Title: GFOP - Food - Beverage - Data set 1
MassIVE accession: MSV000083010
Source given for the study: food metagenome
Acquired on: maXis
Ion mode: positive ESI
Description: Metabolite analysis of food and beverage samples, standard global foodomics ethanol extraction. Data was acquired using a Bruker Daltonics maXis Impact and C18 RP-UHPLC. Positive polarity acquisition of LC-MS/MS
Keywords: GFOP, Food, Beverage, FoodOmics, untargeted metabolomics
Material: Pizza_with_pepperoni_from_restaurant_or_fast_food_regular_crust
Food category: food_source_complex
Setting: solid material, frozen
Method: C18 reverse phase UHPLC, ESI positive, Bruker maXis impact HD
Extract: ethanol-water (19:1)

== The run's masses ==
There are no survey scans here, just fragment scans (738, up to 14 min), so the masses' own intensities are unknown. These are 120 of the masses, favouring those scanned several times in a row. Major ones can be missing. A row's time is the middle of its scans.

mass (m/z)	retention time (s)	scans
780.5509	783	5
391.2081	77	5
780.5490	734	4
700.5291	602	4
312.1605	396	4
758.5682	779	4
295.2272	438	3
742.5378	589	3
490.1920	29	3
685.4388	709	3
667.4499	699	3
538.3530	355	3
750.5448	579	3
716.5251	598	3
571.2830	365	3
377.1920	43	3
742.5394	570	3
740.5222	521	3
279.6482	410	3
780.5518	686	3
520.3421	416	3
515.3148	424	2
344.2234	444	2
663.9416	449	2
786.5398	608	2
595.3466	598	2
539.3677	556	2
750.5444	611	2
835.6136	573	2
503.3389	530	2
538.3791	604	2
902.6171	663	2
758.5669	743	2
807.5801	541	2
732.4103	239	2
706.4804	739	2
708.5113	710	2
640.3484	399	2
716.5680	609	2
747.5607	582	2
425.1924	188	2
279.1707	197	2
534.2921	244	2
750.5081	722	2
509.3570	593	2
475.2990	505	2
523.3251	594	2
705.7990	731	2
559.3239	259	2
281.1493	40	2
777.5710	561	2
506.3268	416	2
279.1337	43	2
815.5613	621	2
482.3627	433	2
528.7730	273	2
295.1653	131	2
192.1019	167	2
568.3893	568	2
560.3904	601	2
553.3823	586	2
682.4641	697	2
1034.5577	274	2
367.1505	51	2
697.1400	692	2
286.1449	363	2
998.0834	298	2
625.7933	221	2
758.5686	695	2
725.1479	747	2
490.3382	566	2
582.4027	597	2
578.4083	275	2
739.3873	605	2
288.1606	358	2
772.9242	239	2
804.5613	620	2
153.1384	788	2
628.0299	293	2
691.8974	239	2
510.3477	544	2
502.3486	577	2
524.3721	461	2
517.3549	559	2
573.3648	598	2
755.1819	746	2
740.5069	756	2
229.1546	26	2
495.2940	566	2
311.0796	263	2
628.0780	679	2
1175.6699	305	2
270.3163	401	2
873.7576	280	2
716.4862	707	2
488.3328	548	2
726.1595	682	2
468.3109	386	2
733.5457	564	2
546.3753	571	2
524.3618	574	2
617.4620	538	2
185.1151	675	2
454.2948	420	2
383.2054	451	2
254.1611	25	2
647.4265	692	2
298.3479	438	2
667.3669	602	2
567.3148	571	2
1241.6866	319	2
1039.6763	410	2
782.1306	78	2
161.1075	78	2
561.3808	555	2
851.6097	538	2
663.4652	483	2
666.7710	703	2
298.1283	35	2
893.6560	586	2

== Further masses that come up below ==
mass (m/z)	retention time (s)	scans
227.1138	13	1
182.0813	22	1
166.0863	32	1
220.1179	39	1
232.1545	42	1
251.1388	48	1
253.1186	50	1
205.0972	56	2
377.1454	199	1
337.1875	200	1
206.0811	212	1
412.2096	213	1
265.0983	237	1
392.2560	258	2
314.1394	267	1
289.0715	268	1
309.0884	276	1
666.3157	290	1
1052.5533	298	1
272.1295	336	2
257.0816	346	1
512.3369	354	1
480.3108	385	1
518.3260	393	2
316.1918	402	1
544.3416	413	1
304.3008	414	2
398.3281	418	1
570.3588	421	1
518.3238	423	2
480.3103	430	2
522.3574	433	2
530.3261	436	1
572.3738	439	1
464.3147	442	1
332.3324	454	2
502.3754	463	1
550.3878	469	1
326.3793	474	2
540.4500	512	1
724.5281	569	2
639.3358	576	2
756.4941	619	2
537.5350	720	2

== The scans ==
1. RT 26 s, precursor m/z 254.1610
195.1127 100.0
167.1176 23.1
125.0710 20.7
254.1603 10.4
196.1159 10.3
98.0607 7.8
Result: Tentatively Verpacamide A, NC(N)=NCCCC1NC(=O)C2CCCN2C1=O or a related isomer (C11H19N5O2, [M+H]+). Class: Carboxylic acids and derivatives.
Peak assignments:
- m/z 254.1603 C11H20N5O2+ precursor
- m/z 195.1127 C10H15N2O2+
- m/z 167.1176 C9H15N2O+
- m/z 125.0710 C6H9N2O+
- m/z 98.0607 C5H8NO+

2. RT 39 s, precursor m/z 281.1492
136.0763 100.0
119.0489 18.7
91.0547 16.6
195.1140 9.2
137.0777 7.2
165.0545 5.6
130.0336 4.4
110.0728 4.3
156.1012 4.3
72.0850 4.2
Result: Tentative: Tyrosyl-Valine (C14H20N2O4, [M+H]+), CC(C)C(NC(=O)C(N)Cc1ccc(O)cc1)C(=O)O, or a close isomer. Belongs to Organic acids and derivatives > Carboxylic acids and derivatives.
Peak assignments:
- m/z 165.0545 C9H9O3+
- m/z 136.0763 C8H10NO+
- m/z 119.0489 C8H7O+
- m/z 91.0547 C7H7+

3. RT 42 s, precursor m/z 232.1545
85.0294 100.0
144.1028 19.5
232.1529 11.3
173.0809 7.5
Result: acylcarnitine; CAR 4:0; C11H21NO4; [M+H]+.
Peak assignments:
- m/z 232.1529 C11H22NO4+ precursor
- m/z 173.0809 C8H13O4+
- m/z 144.1028 C7H14NO2+
- m/z 85.0294 C4H5O2+

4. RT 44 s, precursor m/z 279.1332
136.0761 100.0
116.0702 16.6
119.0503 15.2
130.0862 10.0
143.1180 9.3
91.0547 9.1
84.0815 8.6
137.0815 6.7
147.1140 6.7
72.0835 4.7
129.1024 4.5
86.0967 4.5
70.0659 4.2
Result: Level 3: C14H18N2O4 | [M+H]+ | tyrosyl-proline or isomer | C(c1ccc(O)cc1)C(N)C(=O)N1CCCC1C(=O)O. Compound class: Organic acids and derivatives / Carboxylic acids and derivatives.
Peak assignments:
- m/z 136.0761 C8H10NO+
- m/z 119.0503 C8H7O+
- m/z 116.0702 C5H10NO2+
- m/z 91.0547 C7H7+
- m/z 86.0967 C5H12N+
- m/z 84.0815 C5H10N+
- m/z 70.0659 C4H8N+

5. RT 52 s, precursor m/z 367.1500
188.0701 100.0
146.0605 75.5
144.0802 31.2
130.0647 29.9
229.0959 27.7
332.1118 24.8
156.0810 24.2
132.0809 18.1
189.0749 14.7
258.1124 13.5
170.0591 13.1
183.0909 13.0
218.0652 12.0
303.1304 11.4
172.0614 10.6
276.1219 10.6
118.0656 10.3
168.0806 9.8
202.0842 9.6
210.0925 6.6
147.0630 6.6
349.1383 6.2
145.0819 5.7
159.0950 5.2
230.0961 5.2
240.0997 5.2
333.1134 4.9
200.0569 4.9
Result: Formula C17H22N2O7, ion [M+H]+. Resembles 1-beta-D-Glucopyranosyl-L-tryptophan (NC(Cc1cn(C2OC(CO)C(O)C(O)C2O)c2ccccc12)C(=O)O) but not peak for peak; possibly an isomer. Compound class: Nucleosides, nucleotides, and analogues > Nucleoside and nucleotide analogues.
Peak assignments:
- m/z 332.1118 C17H18NO6+
- m/z 258.1124 C15H16NO3+
- m/z 218.0652 C8H12NO6+
- m/z 210.0925 C14H12NO+
- m/z 188.0701 C11H10NO2+
- m/z 183.0909 C12H11N2+
- m/z 172.0614 C7H10NO4+
- m/z 170.0591 C11H8NO+
- m/z 168.0806 C12H10N+
- m/z 156.0810 C11H10N+
- m/z 146.0605 C9H8NO+
- m/z 144.0802 C10H10N+
- m/z 132.0809 C9H10N+
- m/z 130.0647 C9H8N+
- m/z 118.0656 C8H8N+

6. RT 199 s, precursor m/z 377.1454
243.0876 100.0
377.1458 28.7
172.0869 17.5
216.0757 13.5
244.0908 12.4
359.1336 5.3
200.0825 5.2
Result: [M+H]+ of Riboflavin (C17H20N4O6); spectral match. Cc1cc2nc3c(=O)[nH]c(=O)nc-3n(CC(O)C(O)C(O)CO)c2cc1C. Belongs to Organoheterocyclic compounds / Pteridines and derivatives.
Peak assignments:
- m/z 377.1458 C17H21N4O6+ precursor
- m/z 359.1336 C17H19N4O5+
- m/z 200.0825 C11H10N3O+
- m/z 172.0869 C10H10N3+

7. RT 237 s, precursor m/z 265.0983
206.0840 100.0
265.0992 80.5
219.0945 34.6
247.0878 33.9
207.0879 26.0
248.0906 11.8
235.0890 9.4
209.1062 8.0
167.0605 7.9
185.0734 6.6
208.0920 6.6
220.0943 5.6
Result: Likely Perlolyrine, OCc1ccc(-c2nccc3c2[nH]c2ccccc23)o1 (C16H12N2O2, [M+H]+).
Chance of each structure for C16H12N2O2 [M+H]+:
- Perlolyrine, OCc1ccc(-c2nccc3c2[nH]c2ccccc23)o1: 74%
- other: 26%
Peak assignments:
- m/z 265.0992 C16H13N2O2+ precursor
- m/z 247.0878 C16H11N2O+
- m/z 235.0890 C15H11N2O+
- m/z 219.0945 C15H11N2+
- m/z 209.1062 C14H13N2+
- m/z 185.0734 C11H9N2O+
- m/z 167.0605 C11H7N2+ from *c1nccc2c1[nH]c1ccccc12

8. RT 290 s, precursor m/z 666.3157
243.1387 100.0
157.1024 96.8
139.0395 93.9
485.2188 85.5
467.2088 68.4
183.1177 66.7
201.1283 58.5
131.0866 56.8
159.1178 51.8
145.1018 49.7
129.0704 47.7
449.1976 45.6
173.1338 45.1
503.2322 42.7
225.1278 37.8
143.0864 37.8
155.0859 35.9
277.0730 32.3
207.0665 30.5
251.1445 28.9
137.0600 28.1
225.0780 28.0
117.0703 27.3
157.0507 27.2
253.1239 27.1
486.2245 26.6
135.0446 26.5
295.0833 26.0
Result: Level 3: C33H47NO13 | [M+H]+ | Natamycin or isomer | CC1CC=CC=CC=CC=CC(OC2OC(C)C(O)C(N)C2O)CC2OC(O)(CC(O)CC3OC3C=CC(=O)O1)CC(O)C2C(=O)O. Belongs to Organic oxygen compounds > Organooxygen compounds.
Peak assignments:
- m/z 485.2188 C27H33O8+
- m/z 277.0730 C14H13O6+
- m/z 253.1239 C17H17O2+
- m/z 243.1387 C16H19O2+
- m/z 225.1278 C16H17O+
- m/z 201.1283 C14H17O+
- m/z 183.1177 C14H15+
- m/z 173.1338 C13H17+
- m/z 159.1178 C12H15+
- m/z 157.1024 C12H13+
- m/z 155.0859 C12H11+
- m/z 145.1018 C11H13+
- m/z 143.0864 C11H11+
- m/z 139.0395 C7H7O3+
- m/z 137.0600 C8H9O2+
- m/z 135.0446 C8H7O2+
- m/z 131.0866 C10H11+
- m/z 129.0704 C10H9+
- m/z 117.0703 C9H9+

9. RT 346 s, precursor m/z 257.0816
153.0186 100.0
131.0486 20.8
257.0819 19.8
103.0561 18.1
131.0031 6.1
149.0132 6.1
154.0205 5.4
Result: Tentatively Pinocembrin, O=C1CC(c2ccccc2)Oc2cc(O)cc(O)c21 or a related isomer (C15H12O4, [M+H]+).
Chance of each structure for C15H12O4 [M+H]+:
- Pinocembrin, O=C1CC(c2ccccc2)Oc2cc(O)cc(O)c21: 42%
- Pinocembrin chalcone, O=C(C=Cc1ccccc1)c1c(O)cc(O)cc1O: 14%
- other: 44%
Peak assignments:
- m/z 257.0819 C15H13O4+ precursor
- m/z 153.0186 C7H5O4+
- m/z 131.0486 C9H7O+
- m/z 103.0561 C8H7+

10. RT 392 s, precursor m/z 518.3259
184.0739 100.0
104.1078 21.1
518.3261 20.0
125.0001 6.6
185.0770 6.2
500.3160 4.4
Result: Fragments are those of a lysophosphatidylcholine. Mass fits LPC 18:3, C26H48NO7P, as [M+H]+.
Peak assignments:
- m/z 518.3261 C26H49NO7P+ precursor
- m/z 500.3160 C26H47NO6P+
- m/z 184.0739 C5H15NO4P+
- m/z 125.0001 C2H6O4P+
- m/z 104.1078 C5H14NO+

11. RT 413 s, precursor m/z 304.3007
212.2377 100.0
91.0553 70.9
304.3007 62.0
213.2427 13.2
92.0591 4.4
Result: [M]+ of C21H38N: Benzododecinium, CCCCCCCCCCCC[N+](C)(C)Cc1ccccc1, or an isomer much like it. Class: Benzene and substituted derivatives.
Peak assignments:
- m/z 304.3007 C21H38N+ precursor
- m/z 212.2377 C14H30N+
- m/z 91.0553 C7H7+

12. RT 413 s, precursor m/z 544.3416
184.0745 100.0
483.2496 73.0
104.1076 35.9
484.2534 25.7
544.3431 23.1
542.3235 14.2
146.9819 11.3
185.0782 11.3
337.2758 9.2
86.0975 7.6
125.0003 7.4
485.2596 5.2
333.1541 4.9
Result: Probably LPC 20:4, C28H50NO7P, as [M+H]+.
Peak assignments:
- m/z 544.3431 C28H51NO7P+ precursor
- m/z 337.2758 C21H37O3+
- m/z 184.0745 C5H15NO4P+
- m/z 125.0003 C2H6O4P+
- m/z 104.1076 C5H14NO+
- m/z 86.0975 C5H12N+

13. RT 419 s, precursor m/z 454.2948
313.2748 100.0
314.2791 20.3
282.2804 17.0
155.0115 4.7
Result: lysophosphatidylethanolamine; LPE 16:0; C21H44NO7P; [M+H]+.
Peak assignments:
- m/z 313.2748 C19H37O3+
- m/z 282.2804 C18H36NO+
- m/z 155.0115 C3H8O5P+

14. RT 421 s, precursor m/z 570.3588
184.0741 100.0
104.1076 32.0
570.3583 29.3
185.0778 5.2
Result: Probably LPC 22:5, C30H52NO7P, as [M+H]+.
Peak assignments:
- m/z 570.3583 C30H53NO7P+ precursor
- m/z 184.0741 C5H15NO4P+
- m/z 104.1076 C5H14NO+

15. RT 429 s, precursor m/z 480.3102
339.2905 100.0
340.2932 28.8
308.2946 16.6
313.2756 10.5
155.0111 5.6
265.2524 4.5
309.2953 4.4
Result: [M+H]+ of LPE 18:1, C23H46NO7P (rule-based lipid annotation).
Peak assignments:
- m/z 339.2905 C21H39O3+
- m/z 313.2756 C19H37O3+
- m/z 308.2946 C20H38NO+
- m/z 265.2524 C18H33O+
- m/z 155.0111 C3H8O5P+

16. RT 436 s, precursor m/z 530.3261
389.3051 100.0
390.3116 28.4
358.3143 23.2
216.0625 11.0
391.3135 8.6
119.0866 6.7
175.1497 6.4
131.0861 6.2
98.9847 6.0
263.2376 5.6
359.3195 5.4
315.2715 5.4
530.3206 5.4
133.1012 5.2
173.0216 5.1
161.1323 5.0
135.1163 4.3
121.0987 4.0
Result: lysophosphatidylethanolamine; LPE 22:4; C27H48NO7P; [M+H]+.
Peak assignments:
- m/z 530.3206 C27H49NO7P+ precursor
- m/z 390.3116 C21H45NO3P+
- m/z 389.3051 C25H41O3+
- m/z 358.3143 C24H40NO+
- m/z 315.2715 C22H35O+
- m/z 263.2376 C18H31O+
- m/z 216.0625 C5H15NO6P+
- m/z 175.1497 C13H19+
- m/z 173.0216 C3H10O6P+
- m/z 161.1323 C12H17+
- m/z 135.1163 C10H15+
- m/z 133.1012 C10H13+
- m/z 131.0861 C10H11+
- m/z 119.0866 C9H11+
- m/z 98.9847 H4O4P+

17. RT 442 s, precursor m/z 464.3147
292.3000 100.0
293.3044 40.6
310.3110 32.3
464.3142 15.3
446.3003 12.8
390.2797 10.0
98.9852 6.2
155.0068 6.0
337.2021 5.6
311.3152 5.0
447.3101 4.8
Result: [M+H]+ of LPE O-18:2, C23H46NO6P; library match, given at the level the spectrum supports. Compound class: ether lysophosphatidylethanolamine.
Peak assignments:
- m/z 464.3142 C23H47NO6P+ precursor
- m/z 446.3003 C23H45NO5P+
- m/z 390.2797 C20H41NO4P+
- m/z 310.3110 C20H40NO+
- m/z 292.3000 C20H38N+

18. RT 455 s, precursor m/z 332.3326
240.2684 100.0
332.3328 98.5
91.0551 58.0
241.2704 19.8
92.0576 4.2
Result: [M]+ of C23H42N: Benzyl-dimethyl-tetradecylammonium, CCCCCCCCCCCCCC[N+](C)(C)Cc1ccccc1, or an isomer much like it. Class: Benzene and substituted derivatives.
Peak assignments:
- m/z 332.3328 C23H42N+ precursor
- m/z 240.2684 C16H34N+
- m/z 91.0551 C7H7+

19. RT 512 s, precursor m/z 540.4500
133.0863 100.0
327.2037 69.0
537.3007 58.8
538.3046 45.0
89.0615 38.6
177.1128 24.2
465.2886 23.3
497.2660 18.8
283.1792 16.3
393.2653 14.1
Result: Tentatively CCCCCCCCCCCCCCOCCOCCOCCOCCOCCOCCOCCO or a related isomer (C28H58O8, [M+NH4]+).
Peak assignments:
- m/z 327.2037 C14H31O8+

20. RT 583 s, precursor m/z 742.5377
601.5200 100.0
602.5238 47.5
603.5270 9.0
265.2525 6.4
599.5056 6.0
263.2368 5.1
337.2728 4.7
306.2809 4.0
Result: Fragments are those of a phosphatidylethanolamine. Mass fits PE 36:3, C41H76NO8P, as [M+H]+.
Peak assignments:
- m/z 601.5200 C39H69O4+
- m/z 599.5056 C39H67O4+
- m/z 337.2728 C21H37O3+
- m/z 306.2809 C20H36NO+
- m/z 265.2525 C18H33O+
- m/z 263.2368 C18H31O+

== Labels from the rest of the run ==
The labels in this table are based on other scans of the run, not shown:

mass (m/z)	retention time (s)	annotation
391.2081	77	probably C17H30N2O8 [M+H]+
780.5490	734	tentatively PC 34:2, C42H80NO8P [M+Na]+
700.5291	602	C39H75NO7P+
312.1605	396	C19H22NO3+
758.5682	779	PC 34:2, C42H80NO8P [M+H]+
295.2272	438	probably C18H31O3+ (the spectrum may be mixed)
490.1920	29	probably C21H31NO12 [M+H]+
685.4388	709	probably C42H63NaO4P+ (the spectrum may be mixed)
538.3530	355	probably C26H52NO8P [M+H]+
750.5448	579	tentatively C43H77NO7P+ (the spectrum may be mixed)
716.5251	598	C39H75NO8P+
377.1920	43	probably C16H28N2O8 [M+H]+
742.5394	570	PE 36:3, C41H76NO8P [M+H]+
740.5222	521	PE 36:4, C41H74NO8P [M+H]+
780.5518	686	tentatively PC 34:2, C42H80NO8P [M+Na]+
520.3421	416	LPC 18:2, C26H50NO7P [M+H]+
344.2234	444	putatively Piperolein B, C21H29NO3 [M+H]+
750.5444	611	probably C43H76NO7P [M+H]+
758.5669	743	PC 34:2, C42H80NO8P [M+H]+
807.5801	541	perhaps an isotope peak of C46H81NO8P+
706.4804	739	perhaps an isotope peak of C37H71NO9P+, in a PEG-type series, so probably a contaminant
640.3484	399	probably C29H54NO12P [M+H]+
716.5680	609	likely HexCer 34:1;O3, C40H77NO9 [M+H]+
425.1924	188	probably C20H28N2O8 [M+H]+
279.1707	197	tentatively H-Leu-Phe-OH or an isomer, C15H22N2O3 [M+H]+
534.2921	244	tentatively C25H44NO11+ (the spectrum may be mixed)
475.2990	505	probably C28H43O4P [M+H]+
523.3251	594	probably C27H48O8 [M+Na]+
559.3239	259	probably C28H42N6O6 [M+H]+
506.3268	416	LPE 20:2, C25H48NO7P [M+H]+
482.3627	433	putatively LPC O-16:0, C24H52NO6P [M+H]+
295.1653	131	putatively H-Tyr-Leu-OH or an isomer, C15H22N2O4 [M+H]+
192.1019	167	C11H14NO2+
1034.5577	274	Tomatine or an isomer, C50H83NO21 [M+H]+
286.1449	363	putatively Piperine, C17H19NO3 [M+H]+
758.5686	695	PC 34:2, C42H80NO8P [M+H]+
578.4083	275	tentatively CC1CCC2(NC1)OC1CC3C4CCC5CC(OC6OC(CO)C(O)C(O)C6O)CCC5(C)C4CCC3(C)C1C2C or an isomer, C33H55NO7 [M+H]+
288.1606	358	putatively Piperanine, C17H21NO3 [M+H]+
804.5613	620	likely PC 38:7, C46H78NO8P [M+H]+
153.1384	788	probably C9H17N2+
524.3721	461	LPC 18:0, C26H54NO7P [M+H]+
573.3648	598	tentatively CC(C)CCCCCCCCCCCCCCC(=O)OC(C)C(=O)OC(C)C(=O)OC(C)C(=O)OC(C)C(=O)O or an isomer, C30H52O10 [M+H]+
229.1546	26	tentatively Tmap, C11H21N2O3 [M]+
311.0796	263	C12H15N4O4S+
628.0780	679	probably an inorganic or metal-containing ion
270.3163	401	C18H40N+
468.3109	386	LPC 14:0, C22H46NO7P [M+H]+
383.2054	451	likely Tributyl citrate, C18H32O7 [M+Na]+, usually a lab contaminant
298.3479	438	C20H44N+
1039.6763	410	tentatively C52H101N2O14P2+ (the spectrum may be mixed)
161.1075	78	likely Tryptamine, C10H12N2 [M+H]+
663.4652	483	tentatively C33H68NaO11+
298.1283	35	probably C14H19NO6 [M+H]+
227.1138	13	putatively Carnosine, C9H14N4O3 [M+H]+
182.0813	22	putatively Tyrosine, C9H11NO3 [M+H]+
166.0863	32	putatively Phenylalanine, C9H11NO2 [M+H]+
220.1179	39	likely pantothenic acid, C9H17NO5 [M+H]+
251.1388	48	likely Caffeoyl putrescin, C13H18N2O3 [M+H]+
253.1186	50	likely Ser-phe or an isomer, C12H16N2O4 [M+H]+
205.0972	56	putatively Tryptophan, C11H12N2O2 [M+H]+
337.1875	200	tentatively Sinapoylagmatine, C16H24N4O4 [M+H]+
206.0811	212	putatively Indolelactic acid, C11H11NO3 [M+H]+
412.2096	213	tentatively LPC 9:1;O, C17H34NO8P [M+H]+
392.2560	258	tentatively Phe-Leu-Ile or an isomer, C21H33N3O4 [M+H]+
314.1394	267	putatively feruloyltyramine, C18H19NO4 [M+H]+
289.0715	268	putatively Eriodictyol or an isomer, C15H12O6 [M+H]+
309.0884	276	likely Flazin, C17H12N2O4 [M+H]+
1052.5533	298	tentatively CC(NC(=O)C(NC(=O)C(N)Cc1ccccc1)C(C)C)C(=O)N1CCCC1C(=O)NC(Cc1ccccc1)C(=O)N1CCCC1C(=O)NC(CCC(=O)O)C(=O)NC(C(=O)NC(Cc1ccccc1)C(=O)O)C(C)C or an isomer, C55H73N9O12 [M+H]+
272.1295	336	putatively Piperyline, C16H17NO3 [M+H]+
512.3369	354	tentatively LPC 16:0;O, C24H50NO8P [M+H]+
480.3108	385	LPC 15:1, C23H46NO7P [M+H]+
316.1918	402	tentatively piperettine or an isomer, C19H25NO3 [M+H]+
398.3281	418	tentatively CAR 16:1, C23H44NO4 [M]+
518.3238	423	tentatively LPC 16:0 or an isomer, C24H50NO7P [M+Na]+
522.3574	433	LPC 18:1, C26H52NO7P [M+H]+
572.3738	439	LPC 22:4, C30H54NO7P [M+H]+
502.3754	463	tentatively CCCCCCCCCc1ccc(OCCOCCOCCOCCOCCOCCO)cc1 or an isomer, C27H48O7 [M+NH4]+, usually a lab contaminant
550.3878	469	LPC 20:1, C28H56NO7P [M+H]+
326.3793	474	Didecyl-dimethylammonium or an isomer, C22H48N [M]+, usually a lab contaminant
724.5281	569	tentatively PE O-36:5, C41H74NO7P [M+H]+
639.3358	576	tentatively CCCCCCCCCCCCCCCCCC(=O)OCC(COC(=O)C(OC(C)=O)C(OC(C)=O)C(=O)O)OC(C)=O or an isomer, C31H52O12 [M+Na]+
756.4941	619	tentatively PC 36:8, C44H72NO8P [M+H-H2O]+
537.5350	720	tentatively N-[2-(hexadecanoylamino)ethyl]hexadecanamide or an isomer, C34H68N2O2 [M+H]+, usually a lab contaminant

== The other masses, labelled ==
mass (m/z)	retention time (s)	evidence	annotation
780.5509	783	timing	probably [M+Na]+ of the molecule that gives 758.5682 (PC 34:2)
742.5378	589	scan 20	PE 36:3, C41H76NO8P [M+H]+
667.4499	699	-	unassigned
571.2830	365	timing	probably [2M+H]+ of the molecule that gives 286.1449 (putatively Piperine)
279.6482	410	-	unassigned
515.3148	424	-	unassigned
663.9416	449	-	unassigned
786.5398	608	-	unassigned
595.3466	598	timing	probably [M+Na]+ of the molecule that gives 573.3648 (C30H52O10)
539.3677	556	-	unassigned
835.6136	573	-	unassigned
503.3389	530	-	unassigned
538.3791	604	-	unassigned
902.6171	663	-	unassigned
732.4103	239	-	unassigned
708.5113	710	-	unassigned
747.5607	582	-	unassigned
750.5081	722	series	likely an ethoxylated polymer, one of a series 44.026 Da apart in neutral mass
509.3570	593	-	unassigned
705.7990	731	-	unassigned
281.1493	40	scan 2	tentatively Tyrosyl-Valine or an isomer, C14H20N2O4 [M+H]+
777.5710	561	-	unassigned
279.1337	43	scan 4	tentatively tyrosyl-proline or an isomer, C14H18N2O4 [M+H]+
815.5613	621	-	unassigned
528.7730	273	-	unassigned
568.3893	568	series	likely an ethoxylated polymer, one of a series 44.026 Da apart in neutral mass
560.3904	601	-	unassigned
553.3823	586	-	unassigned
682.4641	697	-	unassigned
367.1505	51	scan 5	tentatively 1-beta-D-Glucopyranosyl-L-tryptophan or an isomer, C17H22N2O7 [M+H]+
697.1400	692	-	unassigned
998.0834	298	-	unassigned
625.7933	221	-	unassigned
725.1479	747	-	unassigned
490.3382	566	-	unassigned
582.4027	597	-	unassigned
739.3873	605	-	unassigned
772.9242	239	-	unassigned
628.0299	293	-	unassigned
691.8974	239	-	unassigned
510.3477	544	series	likely an ethoxylated polymer, one of a series 44.026 Da apart in neutral mass
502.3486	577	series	likely an ethoxylated polymer, one of a series 44.026 Da apart in neutral mass
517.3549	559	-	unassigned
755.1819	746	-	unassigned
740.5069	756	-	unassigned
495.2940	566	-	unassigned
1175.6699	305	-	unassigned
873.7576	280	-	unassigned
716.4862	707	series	likely an ethoxylated polymer, one of a series 44.026 Da apart in neutral mass
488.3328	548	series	likely an ethoxylated polymer, one of a series 44.026 Da apart in neutral mass
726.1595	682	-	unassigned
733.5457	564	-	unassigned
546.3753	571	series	likely an ethoxylated polymer, one of a series 44.026 Da apart in neutral mass
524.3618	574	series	likely an ethoxylated polymer, one of a series 44.026 Da apart in neutral mass
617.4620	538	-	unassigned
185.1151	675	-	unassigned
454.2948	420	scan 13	LPE 16:0, C21H44NO7P [M+H]+
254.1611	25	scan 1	tentatively Verpacamide A or an isomer, C11H19N5O2 [M+H]+
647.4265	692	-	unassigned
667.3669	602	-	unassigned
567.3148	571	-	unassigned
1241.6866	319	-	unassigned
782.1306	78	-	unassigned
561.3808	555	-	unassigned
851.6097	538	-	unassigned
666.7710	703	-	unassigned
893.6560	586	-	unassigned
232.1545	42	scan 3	CAR 4:0, C11H21NO4 [M+H]+
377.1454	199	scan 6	putatively Riboflavin, C17H20N4O6 [M+H]+
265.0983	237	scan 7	likely Perlolyrine, C16H12N2O2 [M+H]+
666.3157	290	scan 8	tentatively Natamycin or an isomer, C33H47NO13 [M+H]+
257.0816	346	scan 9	tentatively Pinocembrin or an isomer, C15H12O4 [M+H]+
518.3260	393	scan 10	LPC 18:3, C26H48NO7P [M+H]+
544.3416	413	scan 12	likely LPC 20:4, C28H50NO7P [M+H]+
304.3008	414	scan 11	Benzododecinium or an isomer, C21H38N [M]+, usually a lab contaminant
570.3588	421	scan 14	likely LPC 22:5, C30H52NO7P [M+H]+
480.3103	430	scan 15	LPE 18:1, C23H46NO7P [M+H]+
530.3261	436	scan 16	LPE 22:4, C27H48NO7P [M+H]+
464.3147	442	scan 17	putatively LPE O-18:2, C23H46NO6P [M+H]+
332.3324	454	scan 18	Benzyl-dimethyl-tetradecylammonium or an isomer, C23H42N [M]+, usually a lab contaminant
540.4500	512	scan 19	tentatively CCCCCCCCCCCCCCOCCOCCOCCOCCOCCOCCOCCO or an isomer, C28H58O8 [M+NH4]+, usually a lab contaminant

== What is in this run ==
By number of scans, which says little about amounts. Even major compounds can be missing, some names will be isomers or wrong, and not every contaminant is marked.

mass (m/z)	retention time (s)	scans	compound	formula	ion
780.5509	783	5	PC 34:2	C42H80NO8P	probably [M+Na]+
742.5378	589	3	PE 36:3	C41H76NO8P	[M+H]+
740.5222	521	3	PE 36:4	C41H74NO8P	[M+H]+
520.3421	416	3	LPC 18:2	C26H50NO7P	[M+H]+
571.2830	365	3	putatively Piperine	C17H19NO3	probably [2M+H]+
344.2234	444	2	putatively Piperolein B	C21H29NO3	[M+H]+
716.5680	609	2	likely HexCer 34:1;O3	C40H77NO9	[M+H]+
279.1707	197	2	tentatively H-Leu-Phe-OH or an isomer	C15H22N2O3	[M+H]+
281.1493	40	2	tentatively Tyrosyl-Valine or an isomer	C14H20N2O4	[M+H]+
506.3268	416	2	LPE 20:2	C25H48NO7P	[M+H]+
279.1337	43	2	tentatively tyrosyl-proline or an isomer	C14H18N2O4	[M+H]+
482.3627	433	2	putatively LPC O-16:0	C24H52NO6P	[M+H]+
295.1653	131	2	putatively H-Tyr-Leu-OH or an isomer	C15H22N2O4	[M+H]+
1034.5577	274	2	Tomatine or an isomer	C50H83NO21	[M+H]+
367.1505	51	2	tentatively 1-beta-D-Glucopyranosyl-L-tryptophan or an isomer	C17H22N2O7	[M+H]+
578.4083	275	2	tentatively CC1CCC2(NC1)OC1CC3C4CCC5CC(OC6OC(CO)C(O)C(O)C6O)CCC5(C)C4CCC3(C)C1C2C or an isomer	C33H55NO7	[M+H]+
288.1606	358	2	putatively Piperanine	C17H21NO3	[M+H]+
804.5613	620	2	likely PC 38:7	C46H78NO8P	[M+H]+
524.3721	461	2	LPC 18:0	C26H54NO7P	[M+H]+
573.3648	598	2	tentatively CC(C)CCCCCCCCCCCCCCC(=O)OC(C)C(=O)OC(C)C(=O)OC(C)C(=O)OC(C)C(=O)O or an isomer	C30H52O10	[M+H]+
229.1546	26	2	tentatively Tmap	C11H21N2O3	[M]+
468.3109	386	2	LPC 14:0	C22H46NO7P	[M+H]+
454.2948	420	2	LPE 16:0	C21H44NO7P	[M+H]+
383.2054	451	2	likely Tributyl citrate, usually a lab contaminant	C18H32O7	[M+Na]+
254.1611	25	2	tentatively Verpacamide A or an isomer	C11H19N5O2	[M+H]+
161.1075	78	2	likely Tryptamine	C10H12N2	[M+H]+
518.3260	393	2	LPC 18:3	C26H48NO7P	[M+H]+
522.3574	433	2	LPC 18:1	C26H52NO7P	[M+H]+
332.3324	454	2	Benzyl-dimethyl-tetradecylammonium or an isomer, usually a lab contaminant	C23H42N	[M]+
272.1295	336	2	putatively Piperyline	C16H17NO3	[M+H]+
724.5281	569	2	tentatively PE O-36:5	C41H74NO7P	[M+H]+
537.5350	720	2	tentatively N-[2-(hexadecanoylamino)ethyl]hexadecanamide or an isomer, usually a lab contaminant	C34H68N2O2	[M+H]+
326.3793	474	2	Didecyl-dimethylammonium or an isomer, usually a lab contaminant	C22H48N	[M]+
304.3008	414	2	Benzododecinium or an isomer, usually a lab contaminant	C21H38N	[M]+
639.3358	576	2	tentatively CCCCCCCCCCCCCCCCCC(=O)OCC(COC(=O)C(OC(C)=O)C(OC(C)=O)C(=O)O)OC(C)=O or an isomer	C31H52O12	[M+Na]+
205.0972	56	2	putatively Tryptophan	C11H12N2O2	[M+H]+
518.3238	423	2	tentatively LPC 16:0 or an isomer	C24H50NO7P	[M+Na]+
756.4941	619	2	tentatively PC 36:8	C44H72NO8P	[M+H-H2O]+
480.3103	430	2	LPE 18:1	C23H46NO7P	[M+H]+
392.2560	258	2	tentatively Phe-Leu-Ile or an isomer	C21H33N3O4	[M+H]+
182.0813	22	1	putatively Tyrosine	C9H11NO3	[M+H]+
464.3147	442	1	putatively LPE O-18:2	C23H46NO6P	[M+H]+
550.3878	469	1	LPC 20:1	C28H56NO7P	[M+H]+
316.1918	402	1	tentatively piperettine or an isomer	C19H25NO3	[M+H]+
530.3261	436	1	LPE 22:4	C27H48NO7P	[M+H]+
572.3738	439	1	LPC 22:4	C30H54NO7P	[M+H]+
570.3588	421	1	likely LPC 22:5	C30H52NO7P	[M+H]+
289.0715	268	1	putatively Eriodictyol or an isomer	C15H12O6	[M+H]+
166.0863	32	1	putatively Phenylalanine	C9H11NO2	[M+H]+
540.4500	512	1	tentatively CCCCCCCCCCCCCCOCCOCCOCCOCCOCCOCCOCCO or an isomer, usually a lab contaminant	C28H58O8	[M+NH4]+
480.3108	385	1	LPC 15:1	C23H46NO7P	[M+H]+
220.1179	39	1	likely pantothenic acid	C9H17NO5	[M+H]+
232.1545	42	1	CAR 4:0	C11H21NO4	[M+H]+
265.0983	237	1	likely Perlolyrine	C16H12N2O2	[M+H]+
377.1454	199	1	putatively Riboflavin	C17H20N4O6	[M+H]+
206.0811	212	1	putatively Indolelactic acid	C11H11NO3	[M+H]+
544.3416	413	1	likely LPC 20:4	C28H50NO7P	[M+H]+
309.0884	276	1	likely Flazin	C17H12N2O4	[M+H]+
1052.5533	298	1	tentatively CC(NC(=O)C(NC(=O)C(N)Cc1ccccc1)C(C)C)C(=O)N1CCCC1C(=O)NC(Cc1ccccc1)C(=O)N1CCCC1C(=O)NC(CCC(=O)O)C(=O)NC(C(=O)NC(Cc1ccccc1)C(=O)O)C(C)C or an isomer	C55H73N9O12	[M+H]+
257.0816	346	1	tentatively Pinocembrin or an isomer	C15H12O4	[M+H]+
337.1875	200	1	tentatively Sinapoylagmatine	C16H24N4O4	[M+H]+
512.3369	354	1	tentatively LPC 16:0;O	C24H50NO8P	[M+H]+
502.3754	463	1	tentatively CCCCCCCCCc1ccc(OCCOCCOCCOCCOCCOCCO)cc1 or an isomer, usually a lab contaminant	C27H48O7	[M+NH4]+
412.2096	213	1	tentatively LPC 9:1;O	C17H34NO8P	[M+H]+
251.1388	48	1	likely Caffeoyl putrescin	C13H18N2O3	[M+H]+
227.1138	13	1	putatively Carnosine	C9H14N4O3	[M+H]+
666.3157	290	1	tentatively Natamycin or an isomer	C33H47NO13	[M+H]+
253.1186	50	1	likely Ser-phe or an isomer	C12H16N2O4	[M+H]+
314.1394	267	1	putatively feruloyltyramine	C18H19NO4	[M+H]+
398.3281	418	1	tentatively CAR 16:1	C23H44NO4	[M]+